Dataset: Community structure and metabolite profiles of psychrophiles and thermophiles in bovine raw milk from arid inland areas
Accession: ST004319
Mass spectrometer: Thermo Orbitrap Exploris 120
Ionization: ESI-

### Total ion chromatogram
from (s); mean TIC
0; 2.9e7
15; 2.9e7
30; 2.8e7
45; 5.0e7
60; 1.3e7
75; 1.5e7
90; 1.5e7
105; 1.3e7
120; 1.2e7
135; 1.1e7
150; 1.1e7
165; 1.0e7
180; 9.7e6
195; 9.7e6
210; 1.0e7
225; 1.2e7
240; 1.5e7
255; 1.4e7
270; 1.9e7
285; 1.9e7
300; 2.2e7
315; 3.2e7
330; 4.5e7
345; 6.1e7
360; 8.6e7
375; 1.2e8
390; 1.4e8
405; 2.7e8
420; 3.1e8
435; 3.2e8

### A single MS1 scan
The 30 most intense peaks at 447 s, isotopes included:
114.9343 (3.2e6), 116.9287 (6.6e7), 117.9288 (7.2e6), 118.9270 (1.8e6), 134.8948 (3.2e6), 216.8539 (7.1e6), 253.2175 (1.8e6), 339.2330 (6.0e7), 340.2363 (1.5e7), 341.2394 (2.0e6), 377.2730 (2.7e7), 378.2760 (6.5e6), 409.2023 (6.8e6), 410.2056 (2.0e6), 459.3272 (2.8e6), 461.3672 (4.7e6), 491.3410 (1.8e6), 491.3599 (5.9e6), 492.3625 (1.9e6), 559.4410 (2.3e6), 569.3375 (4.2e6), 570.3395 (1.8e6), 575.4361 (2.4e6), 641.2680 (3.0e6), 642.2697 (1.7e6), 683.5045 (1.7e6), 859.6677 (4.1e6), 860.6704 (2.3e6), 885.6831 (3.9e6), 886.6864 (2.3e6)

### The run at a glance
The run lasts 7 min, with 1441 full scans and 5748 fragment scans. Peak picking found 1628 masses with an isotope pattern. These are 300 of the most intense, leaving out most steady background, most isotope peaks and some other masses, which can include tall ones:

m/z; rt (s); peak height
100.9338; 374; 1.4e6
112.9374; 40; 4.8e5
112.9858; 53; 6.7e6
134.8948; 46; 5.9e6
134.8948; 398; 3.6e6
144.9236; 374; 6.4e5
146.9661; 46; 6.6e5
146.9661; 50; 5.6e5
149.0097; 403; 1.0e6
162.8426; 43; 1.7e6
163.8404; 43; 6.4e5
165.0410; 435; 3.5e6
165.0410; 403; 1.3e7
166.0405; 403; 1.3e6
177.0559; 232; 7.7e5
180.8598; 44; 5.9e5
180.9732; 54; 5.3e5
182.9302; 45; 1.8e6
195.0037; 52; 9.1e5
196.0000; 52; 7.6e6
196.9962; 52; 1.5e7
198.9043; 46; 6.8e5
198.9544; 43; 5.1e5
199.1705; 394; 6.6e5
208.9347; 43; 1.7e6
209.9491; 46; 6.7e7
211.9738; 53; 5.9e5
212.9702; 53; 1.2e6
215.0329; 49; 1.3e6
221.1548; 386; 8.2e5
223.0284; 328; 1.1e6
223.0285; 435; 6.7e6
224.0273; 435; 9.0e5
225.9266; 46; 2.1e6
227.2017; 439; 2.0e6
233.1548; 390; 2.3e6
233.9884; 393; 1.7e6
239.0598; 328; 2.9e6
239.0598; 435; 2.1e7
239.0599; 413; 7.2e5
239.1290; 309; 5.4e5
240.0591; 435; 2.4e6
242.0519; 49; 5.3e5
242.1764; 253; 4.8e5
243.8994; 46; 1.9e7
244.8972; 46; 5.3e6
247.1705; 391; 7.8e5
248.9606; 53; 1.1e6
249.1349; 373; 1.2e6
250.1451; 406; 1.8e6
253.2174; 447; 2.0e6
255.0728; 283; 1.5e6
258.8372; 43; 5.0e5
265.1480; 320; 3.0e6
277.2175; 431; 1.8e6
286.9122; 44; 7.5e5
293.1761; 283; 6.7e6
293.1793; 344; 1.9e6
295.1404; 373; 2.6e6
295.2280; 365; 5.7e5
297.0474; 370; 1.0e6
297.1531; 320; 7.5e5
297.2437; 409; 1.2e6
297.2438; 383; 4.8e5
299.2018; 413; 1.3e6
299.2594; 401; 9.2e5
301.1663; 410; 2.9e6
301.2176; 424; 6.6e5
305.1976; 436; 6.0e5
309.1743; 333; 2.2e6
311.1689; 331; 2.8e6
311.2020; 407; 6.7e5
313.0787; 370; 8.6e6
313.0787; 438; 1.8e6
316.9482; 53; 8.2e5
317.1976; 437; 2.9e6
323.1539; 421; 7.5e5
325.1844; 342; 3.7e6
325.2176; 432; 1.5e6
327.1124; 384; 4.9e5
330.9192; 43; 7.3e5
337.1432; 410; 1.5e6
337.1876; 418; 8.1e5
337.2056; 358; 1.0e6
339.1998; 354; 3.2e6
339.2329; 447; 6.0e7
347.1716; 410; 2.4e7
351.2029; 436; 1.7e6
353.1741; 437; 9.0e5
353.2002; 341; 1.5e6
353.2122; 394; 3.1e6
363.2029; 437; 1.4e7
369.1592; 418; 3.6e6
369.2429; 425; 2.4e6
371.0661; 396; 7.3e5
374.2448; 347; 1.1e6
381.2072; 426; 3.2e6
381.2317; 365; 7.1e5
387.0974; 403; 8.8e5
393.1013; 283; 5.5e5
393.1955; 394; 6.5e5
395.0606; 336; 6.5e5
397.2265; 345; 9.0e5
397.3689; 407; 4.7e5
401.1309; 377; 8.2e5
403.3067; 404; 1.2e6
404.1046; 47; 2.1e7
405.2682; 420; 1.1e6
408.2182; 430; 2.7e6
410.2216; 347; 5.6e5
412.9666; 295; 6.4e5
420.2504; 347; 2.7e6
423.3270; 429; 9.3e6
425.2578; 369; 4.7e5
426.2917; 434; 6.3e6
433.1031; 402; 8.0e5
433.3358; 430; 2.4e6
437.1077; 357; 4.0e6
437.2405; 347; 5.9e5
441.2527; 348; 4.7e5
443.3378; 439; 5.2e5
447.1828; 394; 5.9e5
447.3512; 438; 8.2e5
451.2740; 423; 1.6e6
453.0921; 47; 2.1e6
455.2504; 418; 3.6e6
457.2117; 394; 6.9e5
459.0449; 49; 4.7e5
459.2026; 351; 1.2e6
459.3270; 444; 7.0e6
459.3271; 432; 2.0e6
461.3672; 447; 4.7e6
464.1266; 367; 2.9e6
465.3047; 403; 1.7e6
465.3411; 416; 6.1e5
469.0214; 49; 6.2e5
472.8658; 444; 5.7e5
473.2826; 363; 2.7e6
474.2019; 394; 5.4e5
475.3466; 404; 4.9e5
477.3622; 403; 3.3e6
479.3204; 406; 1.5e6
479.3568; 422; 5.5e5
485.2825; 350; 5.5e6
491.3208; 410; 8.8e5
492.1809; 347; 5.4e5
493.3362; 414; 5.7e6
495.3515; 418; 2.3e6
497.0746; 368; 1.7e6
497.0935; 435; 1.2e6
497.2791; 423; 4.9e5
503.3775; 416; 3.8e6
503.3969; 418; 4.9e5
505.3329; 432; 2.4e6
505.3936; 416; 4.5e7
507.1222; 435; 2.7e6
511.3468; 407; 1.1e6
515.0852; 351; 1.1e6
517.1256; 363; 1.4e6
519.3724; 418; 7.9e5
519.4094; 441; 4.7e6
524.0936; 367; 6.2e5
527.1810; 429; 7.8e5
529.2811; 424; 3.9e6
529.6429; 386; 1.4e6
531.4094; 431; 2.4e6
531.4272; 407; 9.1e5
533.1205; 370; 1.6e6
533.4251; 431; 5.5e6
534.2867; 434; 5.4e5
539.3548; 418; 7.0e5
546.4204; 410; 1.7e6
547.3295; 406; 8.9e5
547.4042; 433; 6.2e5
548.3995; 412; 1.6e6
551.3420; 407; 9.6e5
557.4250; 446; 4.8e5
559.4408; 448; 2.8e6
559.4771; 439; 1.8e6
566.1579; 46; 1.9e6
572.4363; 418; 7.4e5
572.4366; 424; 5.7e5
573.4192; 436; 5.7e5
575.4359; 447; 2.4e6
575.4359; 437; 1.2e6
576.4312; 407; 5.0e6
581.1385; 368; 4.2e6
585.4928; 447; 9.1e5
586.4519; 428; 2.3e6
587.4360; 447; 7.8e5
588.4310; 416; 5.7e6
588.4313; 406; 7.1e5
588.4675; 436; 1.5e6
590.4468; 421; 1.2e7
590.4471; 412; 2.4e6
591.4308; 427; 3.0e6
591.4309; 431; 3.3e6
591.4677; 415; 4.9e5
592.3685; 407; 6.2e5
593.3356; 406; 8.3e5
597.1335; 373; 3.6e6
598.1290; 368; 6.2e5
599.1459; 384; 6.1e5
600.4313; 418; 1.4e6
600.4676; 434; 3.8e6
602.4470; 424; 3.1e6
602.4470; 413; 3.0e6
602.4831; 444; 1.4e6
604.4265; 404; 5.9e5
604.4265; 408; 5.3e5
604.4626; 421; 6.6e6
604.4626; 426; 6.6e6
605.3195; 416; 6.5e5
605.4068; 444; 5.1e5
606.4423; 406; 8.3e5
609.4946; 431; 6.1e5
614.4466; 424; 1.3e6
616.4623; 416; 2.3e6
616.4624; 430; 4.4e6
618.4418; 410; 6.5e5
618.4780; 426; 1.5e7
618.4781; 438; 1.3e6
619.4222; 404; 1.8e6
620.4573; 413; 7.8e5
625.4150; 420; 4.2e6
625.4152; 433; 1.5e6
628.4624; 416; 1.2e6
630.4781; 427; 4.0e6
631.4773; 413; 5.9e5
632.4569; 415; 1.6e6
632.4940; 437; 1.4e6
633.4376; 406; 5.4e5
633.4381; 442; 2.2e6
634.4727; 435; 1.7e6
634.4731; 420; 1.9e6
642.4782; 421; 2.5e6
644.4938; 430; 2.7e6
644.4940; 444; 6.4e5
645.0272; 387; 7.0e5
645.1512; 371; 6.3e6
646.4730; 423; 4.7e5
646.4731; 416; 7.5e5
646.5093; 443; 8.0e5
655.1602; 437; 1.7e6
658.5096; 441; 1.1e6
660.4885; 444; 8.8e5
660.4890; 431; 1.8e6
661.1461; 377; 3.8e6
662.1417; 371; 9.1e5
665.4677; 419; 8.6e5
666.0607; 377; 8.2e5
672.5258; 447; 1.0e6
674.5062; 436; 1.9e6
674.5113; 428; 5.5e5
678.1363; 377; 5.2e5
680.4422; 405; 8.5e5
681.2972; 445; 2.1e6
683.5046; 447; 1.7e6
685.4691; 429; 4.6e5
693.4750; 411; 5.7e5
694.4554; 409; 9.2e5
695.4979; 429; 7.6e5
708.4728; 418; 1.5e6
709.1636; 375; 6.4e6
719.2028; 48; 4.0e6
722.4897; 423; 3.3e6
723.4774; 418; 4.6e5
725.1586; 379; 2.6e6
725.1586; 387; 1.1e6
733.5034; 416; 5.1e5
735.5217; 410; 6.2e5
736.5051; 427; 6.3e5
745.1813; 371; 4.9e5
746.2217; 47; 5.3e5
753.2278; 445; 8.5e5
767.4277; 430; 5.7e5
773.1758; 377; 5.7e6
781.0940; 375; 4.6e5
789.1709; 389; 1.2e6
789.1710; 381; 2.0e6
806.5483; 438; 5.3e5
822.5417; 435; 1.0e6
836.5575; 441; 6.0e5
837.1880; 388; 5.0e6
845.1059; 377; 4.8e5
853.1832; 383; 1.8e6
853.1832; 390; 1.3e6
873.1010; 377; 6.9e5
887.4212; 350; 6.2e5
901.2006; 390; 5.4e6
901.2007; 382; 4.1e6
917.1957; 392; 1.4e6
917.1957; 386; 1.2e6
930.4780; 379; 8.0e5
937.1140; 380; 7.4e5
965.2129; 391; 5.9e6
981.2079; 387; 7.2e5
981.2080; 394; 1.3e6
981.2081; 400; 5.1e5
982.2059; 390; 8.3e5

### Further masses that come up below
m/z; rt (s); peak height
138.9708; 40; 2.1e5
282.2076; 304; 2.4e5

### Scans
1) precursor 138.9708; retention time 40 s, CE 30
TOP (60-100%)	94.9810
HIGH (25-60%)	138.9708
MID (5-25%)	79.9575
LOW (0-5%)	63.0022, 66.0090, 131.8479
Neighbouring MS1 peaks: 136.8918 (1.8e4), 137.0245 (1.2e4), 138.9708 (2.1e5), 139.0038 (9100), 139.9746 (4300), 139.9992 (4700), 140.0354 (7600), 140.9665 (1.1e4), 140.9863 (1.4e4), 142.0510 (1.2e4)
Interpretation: Likely Sulfoacetic acid, O=C(O)CS(=O)(=O)O (C2H4O5S, [M-H]-). Confidence 0.78. Class: Organic sulfonic acids and derivatives.
Structure candidates for C2H4O5S [M-H]-, most likely first: Sulfoacetic acid, O=C(O)CS(=O)(=O)O: 78%; not listed: 22%

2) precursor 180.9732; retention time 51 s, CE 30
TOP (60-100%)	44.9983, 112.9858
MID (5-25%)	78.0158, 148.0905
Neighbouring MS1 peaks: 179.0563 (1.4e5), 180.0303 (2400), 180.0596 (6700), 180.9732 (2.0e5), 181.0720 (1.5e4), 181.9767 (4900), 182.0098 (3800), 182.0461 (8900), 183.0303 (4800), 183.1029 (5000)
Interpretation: Likely Trifluoroacetic acid, O=C(O)C(F)(F)F (C2HF3O2, [M-H+HCOONa]-). Confidence 0.78. Class: Carboxylic acids and derivatives. Another ion of the same compound would help confirm this.

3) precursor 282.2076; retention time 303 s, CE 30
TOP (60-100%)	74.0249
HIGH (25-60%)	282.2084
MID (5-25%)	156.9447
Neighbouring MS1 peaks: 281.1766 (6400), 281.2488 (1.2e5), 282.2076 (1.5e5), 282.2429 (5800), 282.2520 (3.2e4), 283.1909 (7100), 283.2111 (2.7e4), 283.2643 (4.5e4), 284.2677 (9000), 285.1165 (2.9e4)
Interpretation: Tentatively the lipid FA 14:1 amide of glycine (C16H29NO3, [M-H]-). This scan alone may not settle the call. Confidence 0.52.

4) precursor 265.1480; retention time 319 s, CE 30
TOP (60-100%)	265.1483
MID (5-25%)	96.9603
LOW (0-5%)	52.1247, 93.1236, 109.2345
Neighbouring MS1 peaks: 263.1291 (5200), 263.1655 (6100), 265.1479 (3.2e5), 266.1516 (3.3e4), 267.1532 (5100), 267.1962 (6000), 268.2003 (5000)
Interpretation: Likely formula C12H26O4S ([M-H]-, ion C12H25O4S-). This scan alone may not settle the call. Confidence 0.79.

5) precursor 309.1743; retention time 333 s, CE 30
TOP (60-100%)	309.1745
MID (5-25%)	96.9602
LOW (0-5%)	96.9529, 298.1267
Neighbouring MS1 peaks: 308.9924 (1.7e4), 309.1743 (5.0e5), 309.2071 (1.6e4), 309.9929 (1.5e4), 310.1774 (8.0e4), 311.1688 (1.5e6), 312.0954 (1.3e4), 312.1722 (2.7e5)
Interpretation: [M-H]- of C14H30O5S; probably C12-ae1s (tentative), CCCCCCCCCCCCOCCOS(=O)(=O)O or a near isomer. This scan alone may not settle the call. Confidence 0.76.

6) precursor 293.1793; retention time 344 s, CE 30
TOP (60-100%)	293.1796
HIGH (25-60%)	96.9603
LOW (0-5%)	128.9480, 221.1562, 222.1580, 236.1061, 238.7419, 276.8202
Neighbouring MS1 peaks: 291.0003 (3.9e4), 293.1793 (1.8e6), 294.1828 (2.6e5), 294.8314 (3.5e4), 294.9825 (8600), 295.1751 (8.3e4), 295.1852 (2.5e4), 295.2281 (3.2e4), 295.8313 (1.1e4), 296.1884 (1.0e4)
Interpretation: Likely formula C14H30O4S ([M-H]-, ion C14H29O4S-). Confidence 0.95.

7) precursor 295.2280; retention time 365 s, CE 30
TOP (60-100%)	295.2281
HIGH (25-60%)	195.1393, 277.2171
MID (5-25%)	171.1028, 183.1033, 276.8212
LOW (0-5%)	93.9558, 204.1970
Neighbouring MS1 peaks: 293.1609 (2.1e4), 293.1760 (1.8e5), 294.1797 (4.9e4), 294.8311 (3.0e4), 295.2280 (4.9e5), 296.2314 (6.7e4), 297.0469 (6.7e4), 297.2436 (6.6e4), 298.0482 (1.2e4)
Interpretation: Tentatively the lipid FA 18:2;O (C18H32O3, [M-H]-). Confidence 0.56.

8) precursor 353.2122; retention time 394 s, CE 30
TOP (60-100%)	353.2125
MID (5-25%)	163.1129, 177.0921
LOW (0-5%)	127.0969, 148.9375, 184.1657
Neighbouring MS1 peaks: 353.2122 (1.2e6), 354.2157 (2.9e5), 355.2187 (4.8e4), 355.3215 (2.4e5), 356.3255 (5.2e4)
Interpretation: Likely formula C23H30O3 ([M-H]-, ion C23H29O3-). Confidence 0.99. Class: Benzene and substituted derivatives.
Structure candidates for C23H30O3 [M-H]-, most likely first: Cc1cc(Cc2cc(C)cc(C(C)(C)C=O)c2O)c(O)c(C(C)(C)C)c1 (in silico): 10%; Cc1cc(C(C)(C)C)cc(Cc2cc(C(C)(C)C)cc(C=O)c2O)c1O: 9%; Cc1cc(Cc2cc(C=O)cc(C(C)(C)C)c2O)c(O)c(C(C)(C)C)c1 (in silico): 4%; bis(3-tert-butyl-2-hydroxy-5-methylphenyl)methanone, Cc1cc(C(=O)c2cc(C)cc(C(C)(C)C)c2O)c(O)c(C(C)(C)C)c1: 3%; not listed: 74%

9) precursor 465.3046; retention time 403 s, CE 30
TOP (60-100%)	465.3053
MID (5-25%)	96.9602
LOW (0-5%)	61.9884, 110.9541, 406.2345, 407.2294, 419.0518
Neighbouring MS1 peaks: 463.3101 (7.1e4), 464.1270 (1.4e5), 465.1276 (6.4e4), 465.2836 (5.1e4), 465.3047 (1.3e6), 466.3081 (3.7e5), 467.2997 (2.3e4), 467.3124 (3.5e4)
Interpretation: [M-H]- of C27H46O4S; best candidate, uncertain: cholesterol sulfate, CC(C)CCCC(C)C1CCC2C3CC=C4CC(OS(=O)(=O)O)CCC4(C)C3CCC12C. Confidence 0.52. Class: Steroids and steroid derivatives.
Structure candidates for C27H46O4S [M-H]-, most likely first: cholesterol sulfate, CC(C)CCCC(C)C1CCC2C3CC=C4CC(OS(=O)(=O)O)CCC4(C)C3CCC12C: 52%; CC(CCC(C)(C)C)C1CCC2C3CC=C4CC(OS(=O)(=O)O)CCC4(C)C3CCC12C: 7%; CC(C)CCCC(C)C1CC2C3CC=C4CC(OS(=O)(=O)O)CCC4(C)C3CCC2(C)C1: 6%; CC(C)CCCC(C)C1CCC2C3CC=C4CCCC(OS(=O)(=O)O)C4(C)C3CCC12C: 4%; not listed: 31%

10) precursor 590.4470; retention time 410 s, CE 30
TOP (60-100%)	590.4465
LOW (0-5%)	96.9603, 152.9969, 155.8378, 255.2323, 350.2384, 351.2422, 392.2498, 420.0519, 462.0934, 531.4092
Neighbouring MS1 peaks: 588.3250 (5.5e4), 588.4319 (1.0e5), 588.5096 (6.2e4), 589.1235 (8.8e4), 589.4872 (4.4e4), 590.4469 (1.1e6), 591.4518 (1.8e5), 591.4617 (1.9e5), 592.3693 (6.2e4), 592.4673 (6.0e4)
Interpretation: Likely formula C32H65NO6S ([M-H]-, ion C32H64NO6S-). Confidence 0.92.

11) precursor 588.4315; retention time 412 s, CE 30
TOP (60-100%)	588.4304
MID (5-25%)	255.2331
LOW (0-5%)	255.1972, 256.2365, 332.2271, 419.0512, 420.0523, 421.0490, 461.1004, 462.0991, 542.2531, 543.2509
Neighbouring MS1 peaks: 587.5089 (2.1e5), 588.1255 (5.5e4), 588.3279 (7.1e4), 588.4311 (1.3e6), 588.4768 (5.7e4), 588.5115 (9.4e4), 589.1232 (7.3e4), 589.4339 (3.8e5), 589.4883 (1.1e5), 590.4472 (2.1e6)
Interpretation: Likely formula C32H63NO6S ([M-H]-, ion C32H62NO6S-). Confidence 0.94. Class: Fatty Acyls.

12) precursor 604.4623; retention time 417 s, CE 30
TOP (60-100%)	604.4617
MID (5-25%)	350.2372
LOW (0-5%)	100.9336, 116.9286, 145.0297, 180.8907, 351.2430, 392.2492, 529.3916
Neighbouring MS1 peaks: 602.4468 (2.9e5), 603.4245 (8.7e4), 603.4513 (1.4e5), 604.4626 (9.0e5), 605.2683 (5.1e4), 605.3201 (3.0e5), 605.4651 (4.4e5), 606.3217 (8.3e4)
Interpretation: Likely formula C33H67NO6S ([M-H]-, ion C33H66NO6S-). Confidence 0.81. Class: Fatty Acyls.

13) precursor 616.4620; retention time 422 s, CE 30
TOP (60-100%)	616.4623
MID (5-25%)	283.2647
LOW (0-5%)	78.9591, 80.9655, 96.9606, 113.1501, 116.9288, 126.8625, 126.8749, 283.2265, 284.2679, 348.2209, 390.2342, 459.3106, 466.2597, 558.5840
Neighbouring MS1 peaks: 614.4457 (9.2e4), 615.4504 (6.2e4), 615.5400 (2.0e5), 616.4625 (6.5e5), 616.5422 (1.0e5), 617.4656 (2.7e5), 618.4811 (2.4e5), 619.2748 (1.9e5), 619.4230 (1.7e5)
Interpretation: Likely formula C34H67NO6S ([M-H]-, ion C34H66NO6S-). Confidence 0.86. Class: Fatty Acyls. This scan alone may not settle the call.

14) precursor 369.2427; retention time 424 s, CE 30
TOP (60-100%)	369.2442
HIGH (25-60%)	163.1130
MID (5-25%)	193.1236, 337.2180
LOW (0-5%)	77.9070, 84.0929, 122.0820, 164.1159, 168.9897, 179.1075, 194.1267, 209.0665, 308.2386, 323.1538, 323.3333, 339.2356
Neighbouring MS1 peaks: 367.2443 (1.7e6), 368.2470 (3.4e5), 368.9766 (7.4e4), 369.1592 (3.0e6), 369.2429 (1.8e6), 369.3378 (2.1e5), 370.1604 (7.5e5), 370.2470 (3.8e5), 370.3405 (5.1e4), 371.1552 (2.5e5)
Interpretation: Likely formula C24H34O3 ([M-H]-, ion C24H33O3-). Confidence 0.99. Class: Benzene and substituted derivatives.

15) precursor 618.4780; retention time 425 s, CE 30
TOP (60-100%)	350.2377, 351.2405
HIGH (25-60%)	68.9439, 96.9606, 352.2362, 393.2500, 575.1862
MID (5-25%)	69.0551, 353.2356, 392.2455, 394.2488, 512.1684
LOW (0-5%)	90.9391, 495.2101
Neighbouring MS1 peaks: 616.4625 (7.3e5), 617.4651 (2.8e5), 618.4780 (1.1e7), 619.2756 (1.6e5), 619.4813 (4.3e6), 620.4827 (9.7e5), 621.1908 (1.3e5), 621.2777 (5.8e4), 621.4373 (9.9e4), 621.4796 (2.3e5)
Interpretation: Likely formula C34H69NO6S ([M-H]-, ion C34H68NO6S-). Some main peaks are unassigned, so the spectrum may be mixed.

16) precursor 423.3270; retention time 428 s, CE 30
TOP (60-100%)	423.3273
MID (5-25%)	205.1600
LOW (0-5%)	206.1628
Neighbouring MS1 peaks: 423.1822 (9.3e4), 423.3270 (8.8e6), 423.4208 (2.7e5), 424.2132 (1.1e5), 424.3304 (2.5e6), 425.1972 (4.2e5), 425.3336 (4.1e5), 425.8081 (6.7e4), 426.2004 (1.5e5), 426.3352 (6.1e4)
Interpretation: Likely formula C29H44O2 ([M-H]-, ion C29H43O2-). Confidence 0.99. Class: Benzene and substituted derivatives.
Structure candidates for C29H44O2 [M-H]-, most likely first: CC(C)(C)c1cc(Cc2cc(C(C)(C)C)cc(C(C)(C)C)c2O)c(O)c(C(C)(C)C)c1: 21%; Antioxidant 702, CC(C)(C)c1cc(Cc2cc(C(C)(C)C)c(O)c(C(C)(C)C)c2)cc(C(C)(C)C)c1O: 8%; CC(C)(C)CC(C)(C)c1ccc(O)c(Cc2cc(C(C)(C)CC(C)(C)C)ccc2O)c1: 8%; CC(C)(C)c1cc(O)c(Cc2c(O)cc(C(C)(C)C)cc2C(C)(C)C)c(C(C)(C)C)c1: 4%; not listed: 59%

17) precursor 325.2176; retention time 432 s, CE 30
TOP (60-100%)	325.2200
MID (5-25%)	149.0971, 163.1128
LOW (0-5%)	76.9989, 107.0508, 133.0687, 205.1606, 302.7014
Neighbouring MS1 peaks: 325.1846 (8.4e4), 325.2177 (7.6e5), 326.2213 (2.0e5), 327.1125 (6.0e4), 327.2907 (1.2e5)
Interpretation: Likely formula C22H30O2 ([M-H]-, ion C22H29O2-). Confidence 1.00. Class: Benzene and substituted derivatives.
Structure candidates for C22H30O2 [M-H]-, most likely first: Cc1cc(Cc2cc(C)cc(C(C)(C)C)c2O)c(O)c(C(C)C)c1: 15%; 2,4-ditert-butyl-6-[(2-hydroxy-5-methylphenyl)methyl]phenol, Cc1ccc(O)c(Cc2cc(C(C)(C)C)cc(C(C)(C)C)c2O)c1: 6%; 2,6-ditert-butyl-4-[(2-hydroxy-5-methylphenyl)methyl]phenol, Cc1ccc(O)c(Cc2cc(C(C)(C)C)c(O)c(C(C)(C)C)c2)c1: 3%; not listed: 76%

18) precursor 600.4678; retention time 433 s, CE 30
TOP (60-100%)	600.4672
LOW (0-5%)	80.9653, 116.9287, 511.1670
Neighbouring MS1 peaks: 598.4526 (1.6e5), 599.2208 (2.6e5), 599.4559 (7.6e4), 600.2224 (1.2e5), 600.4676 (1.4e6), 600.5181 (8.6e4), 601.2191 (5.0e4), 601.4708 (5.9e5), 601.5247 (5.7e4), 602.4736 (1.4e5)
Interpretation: Likely formula C34H67NO5S ([M-H]-, ion C34H66NO5S-). Confidence 0.92. Class: Fatty Acyls. This scan alone may not settle the call.

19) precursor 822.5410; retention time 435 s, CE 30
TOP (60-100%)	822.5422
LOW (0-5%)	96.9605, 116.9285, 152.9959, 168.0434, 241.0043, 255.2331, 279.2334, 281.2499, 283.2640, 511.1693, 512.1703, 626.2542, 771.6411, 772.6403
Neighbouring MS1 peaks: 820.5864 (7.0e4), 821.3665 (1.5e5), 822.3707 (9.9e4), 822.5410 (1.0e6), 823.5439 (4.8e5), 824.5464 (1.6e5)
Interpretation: Likely the lipid SHexCer 36:1;O3 (C42H81NO12S, [M-H]-).

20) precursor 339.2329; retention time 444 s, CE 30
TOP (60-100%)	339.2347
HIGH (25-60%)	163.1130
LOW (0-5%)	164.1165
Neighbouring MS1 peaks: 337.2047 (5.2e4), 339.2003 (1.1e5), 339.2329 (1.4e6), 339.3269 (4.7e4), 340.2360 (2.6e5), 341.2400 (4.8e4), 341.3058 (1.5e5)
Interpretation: Likely 2,2`-Methylenebis(6-tert-butyl-p-cresol), Cc1cc(Cc2cc(C)cc(C(C)(C)C)c2O)c(O)c(C(C)(C)C)c1 (C23H32O2, [M-H]-). Confidence 0.88.
Structure candidates for C23H32O2 [M-H]-, most likely first: 2,2`-Methylenebis(6-tert-butyl-p-cresol), Cc1cc(Cc2cc(C)cc(C(C)(C)C)c2O)c(O)c(C(C)(C)C)c1: 88%; not listed: 12%

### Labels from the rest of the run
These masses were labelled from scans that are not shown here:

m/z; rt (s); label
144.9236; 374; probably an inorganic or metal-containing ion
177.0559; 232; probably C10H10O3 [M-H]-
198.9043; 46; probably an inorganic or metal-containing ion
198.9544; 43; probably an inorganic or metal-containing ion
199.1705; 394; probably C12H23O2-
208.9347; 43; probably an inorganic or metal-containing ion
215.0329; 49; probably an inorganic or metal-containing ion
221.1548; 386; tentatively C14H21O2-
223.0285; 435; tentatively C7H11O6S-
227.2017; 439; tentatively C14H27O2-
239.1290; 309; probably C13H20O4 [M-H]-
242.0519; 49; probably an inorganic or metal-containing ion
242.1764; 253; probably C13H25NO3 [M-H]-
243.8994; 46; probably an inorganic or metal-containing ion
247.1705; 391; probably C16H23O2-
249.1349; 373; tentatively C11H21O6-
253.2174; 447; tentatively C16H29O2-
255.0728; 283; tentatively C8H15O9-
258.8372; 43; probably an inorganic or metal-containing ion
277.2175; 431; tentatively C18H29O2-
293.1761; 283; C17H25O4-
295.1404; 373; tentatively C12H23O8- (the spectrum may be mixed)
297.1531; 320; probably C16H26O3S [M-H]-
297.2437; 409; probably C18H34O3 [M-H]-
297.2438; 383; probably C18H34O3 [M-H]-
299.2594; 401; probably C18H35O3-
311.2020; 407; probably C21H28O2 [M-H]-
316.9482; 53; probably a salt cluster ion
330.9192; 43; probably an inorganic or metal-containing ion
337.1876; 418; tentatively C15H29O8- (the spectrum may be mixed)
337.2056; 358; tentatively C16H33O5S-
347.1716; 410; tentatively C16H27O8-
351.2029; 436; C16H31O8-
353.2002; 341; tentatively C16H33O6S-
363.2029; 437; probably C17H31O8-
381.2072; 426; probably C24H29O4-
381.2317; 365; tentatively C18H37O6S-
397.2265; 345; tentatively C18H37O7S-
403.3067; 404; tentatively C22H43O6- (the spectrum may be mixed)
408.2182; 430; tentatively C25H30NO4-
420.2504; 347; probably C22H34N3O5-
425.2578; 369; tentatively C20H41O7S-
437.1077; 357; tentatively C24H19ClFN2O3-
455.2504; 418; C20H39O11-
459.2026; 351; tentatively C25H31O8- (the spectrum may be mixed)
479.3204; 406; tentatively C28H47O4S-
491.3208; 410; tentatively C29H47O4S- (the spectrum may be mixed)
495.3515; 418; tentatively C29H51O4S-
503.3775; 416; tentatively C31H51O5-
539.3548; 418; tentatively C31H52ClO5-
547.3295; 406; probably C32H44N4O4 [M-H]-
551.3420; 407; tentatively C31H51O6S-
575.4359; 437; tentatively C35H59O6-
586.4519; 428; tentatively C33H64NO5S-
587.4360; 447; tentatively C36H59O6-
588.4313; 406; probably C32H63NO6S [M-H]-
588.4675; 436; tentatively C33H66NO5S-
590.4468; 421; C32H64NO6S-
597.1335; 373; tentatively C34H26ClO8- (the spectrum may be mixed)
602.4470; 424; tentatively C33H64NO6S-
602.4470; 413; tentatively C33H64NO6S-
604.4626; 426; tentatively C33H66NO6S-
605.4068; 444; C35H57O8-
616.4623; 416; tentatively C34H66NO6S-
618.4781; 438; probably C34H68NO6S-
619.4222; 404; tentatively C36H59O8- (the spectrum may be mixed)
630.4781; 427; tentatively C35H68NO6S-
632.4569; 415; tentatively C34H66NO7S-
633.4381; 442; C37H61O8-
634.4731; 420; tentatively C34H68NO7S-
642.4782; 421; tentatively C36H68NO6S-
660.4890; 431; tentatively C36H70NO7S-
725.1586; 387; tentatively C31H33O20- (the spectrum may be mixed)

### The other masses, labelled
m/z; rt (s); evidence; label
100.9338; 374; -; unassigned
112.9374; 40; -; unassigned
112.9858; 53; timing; probably [M-H]- of the molecule that gives 180.9732 (likely Trifluoroacetic acid), usually a lab contaminant
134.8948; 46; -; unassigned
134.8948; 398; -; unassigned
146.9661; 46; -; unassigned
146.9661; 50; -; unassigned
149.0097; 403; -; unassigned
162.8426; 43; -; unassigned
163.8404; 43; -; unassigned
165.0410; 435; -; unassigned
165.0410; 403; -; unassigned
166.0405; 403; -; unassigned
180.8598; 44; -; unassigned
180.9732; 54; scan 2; likely Trifluoroacetic acid, C2HF3O2 [M-H+HCOONa]-, usually a lab contaminant
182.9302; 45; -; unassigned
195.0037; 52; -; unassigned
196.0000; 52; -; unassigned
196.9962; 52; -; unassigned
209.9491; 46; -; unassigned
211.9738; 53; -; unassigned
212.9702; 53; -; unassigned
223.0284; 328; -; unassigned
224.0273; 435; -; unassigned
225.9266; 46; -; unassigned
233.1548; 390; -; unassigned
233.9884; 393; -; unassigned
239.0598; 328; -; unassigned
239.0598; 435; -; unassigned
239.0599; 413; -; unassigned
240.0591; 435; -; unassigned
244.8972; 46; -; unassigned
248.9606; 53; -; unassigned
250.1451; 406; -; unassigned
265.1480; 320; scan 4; probably C12H26O4S [M-H]-
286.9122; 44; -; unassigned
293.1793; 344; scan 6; probably C14H30O4S [M-H]-
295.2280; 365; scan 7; tentatively FA 18:2;O, C18H32O3 [M-H]-
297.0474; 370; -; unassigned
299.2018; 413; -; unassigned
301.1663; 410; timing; probably [M-H]- of the molecule that gives 347.1716 (tentatively C15H26O6)
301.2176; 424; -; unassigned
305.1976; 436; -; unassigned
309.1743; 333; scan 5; likely C12-ae1s (tentative) or an isomer, C14H30O5S [M-H]-, usually a lab contaminant
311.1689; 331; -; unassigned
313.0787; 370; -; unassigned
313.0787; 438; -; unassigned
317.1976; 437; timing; probably [M-H]- of the molecule that gives 363.2029 (C16H30O6)
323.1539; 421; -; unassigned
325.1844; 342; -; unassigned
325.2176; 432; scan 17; probably C22H30O2 [M-H]-
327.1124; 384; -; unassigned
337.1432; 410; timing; probably [M+Cl]- of the molecule that gives 347.1716 (tentatively C15H26O6)
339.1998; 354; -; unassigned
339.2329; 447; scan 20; likely 2,2`-Methylenebis(6-tert-butyl-p-cresol), C23H32O2 [M-H]-, usually a lab contaminant
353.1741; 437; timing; probably [M+Cl]- of the molecule that gives 363.2029 (C16H30O6)
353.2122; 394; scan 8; probably C23H30O3 [M-H]-
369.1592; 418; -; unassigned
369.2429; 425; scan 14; probably C24H34O3 [M-H]-
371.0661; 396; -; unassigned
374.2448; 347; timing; probably [M-H]- of the molecule that gives 420.2504 (C21H33N3O3)
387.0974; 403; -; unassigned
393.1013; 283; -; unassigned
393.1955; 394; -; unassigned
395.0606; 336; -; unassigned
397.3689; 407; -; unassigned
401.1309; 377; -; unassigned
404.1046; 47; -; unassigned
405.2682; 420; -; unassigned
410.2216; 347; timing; probably [M+Cl]- of the molecule that gives 420.2504 (C21H33N3O3)
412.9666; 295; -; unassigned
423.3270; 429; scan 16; probably C29H44O2 [M-H]-
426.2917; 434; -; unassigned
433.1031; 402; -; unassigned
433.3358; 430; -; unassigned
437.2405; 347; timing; probably [M+NO3]- of the molecule that gives 420.2504 (C21H33N3O3)
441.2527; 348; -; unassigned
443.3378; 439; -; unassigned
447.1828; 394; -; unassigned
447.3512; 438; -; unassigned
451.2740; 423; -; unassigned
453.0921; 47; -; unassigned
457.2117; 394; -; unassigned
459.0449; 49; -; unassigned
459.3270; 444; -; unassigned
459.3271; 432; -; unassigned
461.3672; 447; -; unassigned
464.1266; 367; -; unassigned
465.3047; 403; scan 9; tentatively cholesterol sulfate, C27H46O4S [M-H]-
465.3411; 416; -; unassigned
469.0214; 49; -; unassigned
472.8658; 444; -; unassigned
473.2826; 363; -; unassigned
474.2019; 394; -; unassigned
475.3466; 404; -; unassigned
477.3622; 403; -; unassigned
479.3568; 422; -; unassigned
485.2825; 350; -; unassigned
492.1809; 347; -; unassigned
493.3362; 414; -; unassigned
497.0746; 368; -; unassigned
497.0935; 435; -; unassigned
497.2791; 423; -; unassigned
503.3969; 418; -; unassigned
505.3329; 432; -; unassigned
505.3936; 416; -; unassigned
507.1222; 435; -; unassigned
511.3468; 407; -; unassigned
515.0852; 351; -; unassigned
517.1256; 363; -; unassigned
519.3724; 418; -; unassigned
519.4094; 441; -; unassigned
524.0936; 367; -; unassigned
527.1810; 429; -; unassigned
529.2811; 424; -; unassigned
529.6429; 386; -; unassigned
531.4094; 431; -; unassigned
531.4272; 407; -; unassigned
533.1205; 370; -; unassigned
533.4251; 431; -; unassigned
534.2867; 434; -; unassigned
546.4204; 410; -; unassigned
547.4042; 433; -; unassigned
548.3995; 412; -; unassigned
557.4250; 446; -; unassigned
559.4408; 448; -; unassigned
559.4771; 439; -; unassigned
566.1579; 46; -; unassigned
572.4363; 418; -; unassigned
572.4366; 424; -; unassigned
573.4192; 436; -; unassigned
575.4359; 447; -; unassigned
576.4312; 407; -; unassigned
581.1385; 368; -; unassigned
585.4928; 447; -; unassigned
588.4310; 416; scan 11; probably C32H63NO6S [M-H]-
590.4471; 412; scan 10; probably C32H65NO6S [M-H]-
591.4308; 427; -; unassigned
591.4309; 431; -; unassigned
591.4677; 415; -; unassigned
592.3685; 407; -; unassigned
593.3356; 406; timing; probably [M+HCOO]- of the molecule that gives 547.3295 (C32H44N4O4)
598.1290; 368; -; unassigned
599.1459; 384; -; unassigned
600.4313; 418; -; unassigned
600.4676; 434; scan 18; probably C34H67NO5S [M-H]-
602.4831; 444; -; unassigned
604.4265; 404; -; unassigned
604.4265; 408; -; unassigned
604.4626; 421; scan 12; probably C33H67NO6S [M-H]-
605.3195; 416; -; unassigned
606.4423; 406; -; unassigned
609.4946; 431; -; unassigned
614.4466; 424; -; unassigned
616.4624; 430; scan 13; probably C34H67NO6S [M-H]-
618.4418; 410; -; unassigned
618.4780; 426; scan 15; probably C34H69NO6S [M-H]- (the spectrum may be mixed)
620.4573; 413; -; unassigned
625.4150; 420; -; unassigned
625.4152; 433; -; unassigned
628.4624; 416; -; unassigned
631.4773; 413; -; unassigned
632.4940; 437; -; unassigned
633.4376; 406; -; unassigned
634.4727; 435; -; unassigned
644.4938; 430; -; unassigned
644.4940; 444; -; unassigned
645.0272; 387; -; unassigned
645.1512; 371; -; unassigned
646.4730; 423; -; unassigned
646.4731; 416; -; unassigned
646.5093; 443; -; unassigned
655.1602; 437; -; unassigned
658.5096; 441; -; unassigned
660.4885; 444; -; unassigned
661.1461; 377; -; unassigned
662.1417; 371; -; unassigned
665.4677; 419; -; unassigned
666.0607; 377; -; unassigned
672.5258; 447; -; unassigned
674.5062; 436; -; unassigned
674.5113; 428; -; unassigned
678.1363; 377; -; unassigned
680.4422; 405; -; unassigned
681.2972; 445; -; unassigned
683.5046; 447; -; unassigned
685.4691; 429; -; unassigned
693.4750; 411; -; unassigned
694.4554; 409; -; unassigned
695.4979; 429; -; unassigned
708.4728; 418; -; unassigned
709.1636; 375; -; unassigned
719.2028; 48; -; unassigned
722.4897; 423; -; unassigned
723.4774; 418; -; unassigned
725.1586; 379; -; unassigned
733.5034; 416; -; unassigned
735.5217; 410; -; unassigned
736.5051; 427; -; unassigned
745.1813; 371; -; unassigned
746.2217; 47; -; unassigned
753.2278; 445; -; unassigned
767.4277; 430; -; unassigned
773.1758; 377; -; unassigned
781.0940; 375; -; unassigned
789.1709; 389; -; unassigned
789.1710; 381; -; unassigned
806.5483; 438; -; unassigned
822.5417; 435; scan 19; likely SHexCer 36:1;O3, C42H81NO12S [M-H]-
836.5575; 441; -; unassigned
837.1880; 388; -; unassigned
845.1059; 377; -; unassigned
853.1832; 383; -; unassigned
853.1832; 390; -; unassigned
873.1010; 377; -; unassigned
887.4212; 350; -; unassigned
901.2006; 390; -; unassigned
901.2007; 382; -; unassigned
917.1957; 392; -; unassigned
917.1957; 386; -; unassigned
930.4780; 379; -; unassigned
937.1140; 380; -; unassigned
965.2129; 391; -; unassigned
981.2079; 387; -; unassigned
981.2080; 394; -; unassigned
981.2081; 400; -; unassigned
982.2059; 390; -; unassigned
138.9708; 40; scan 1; likely Sulfoacetic acid, C2H4O5S [M-H]-
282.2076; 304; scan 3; tentatively FA 14:1 amide of glycine, C16H29NO3 [M-H]-

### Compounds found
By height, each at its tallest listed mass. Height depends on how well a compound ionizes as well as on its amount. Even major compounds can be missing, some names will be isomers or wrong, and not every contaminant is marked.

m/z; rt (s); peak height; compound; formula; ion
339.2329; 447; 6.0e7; likely 2,2`-Methylenebis(6-tert-butyl-p-cresol), usually a lab contaminant; C23H32O2; [M-H]-
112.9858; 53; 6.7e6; likely Trifluoroacetic acid, usually a lab contaminant; C2HF3O2; probably [M-H]-
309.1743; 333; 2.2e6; likely C12-ae1s (tentative) or an isomer, usually a lab contaminant; C14H30O5S; [M-H]-
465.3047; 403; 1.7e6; tentatively cholesterol sulfate; C27H46O4S; [M-H]-
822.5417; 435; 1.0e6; likely SHexCer 36:1;O3; C42H81NO12S; [M-H]-
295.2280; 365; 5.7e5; tentatively FA 18:2;O; C18H32O3; [M-H]-
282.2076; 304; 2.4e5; tentatively FA 14:1 amide of glycine; C16H29NO3; [M-H]-
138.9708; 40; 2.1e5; likely Sulfoacetic acid; C2H4O5S; [M-H]-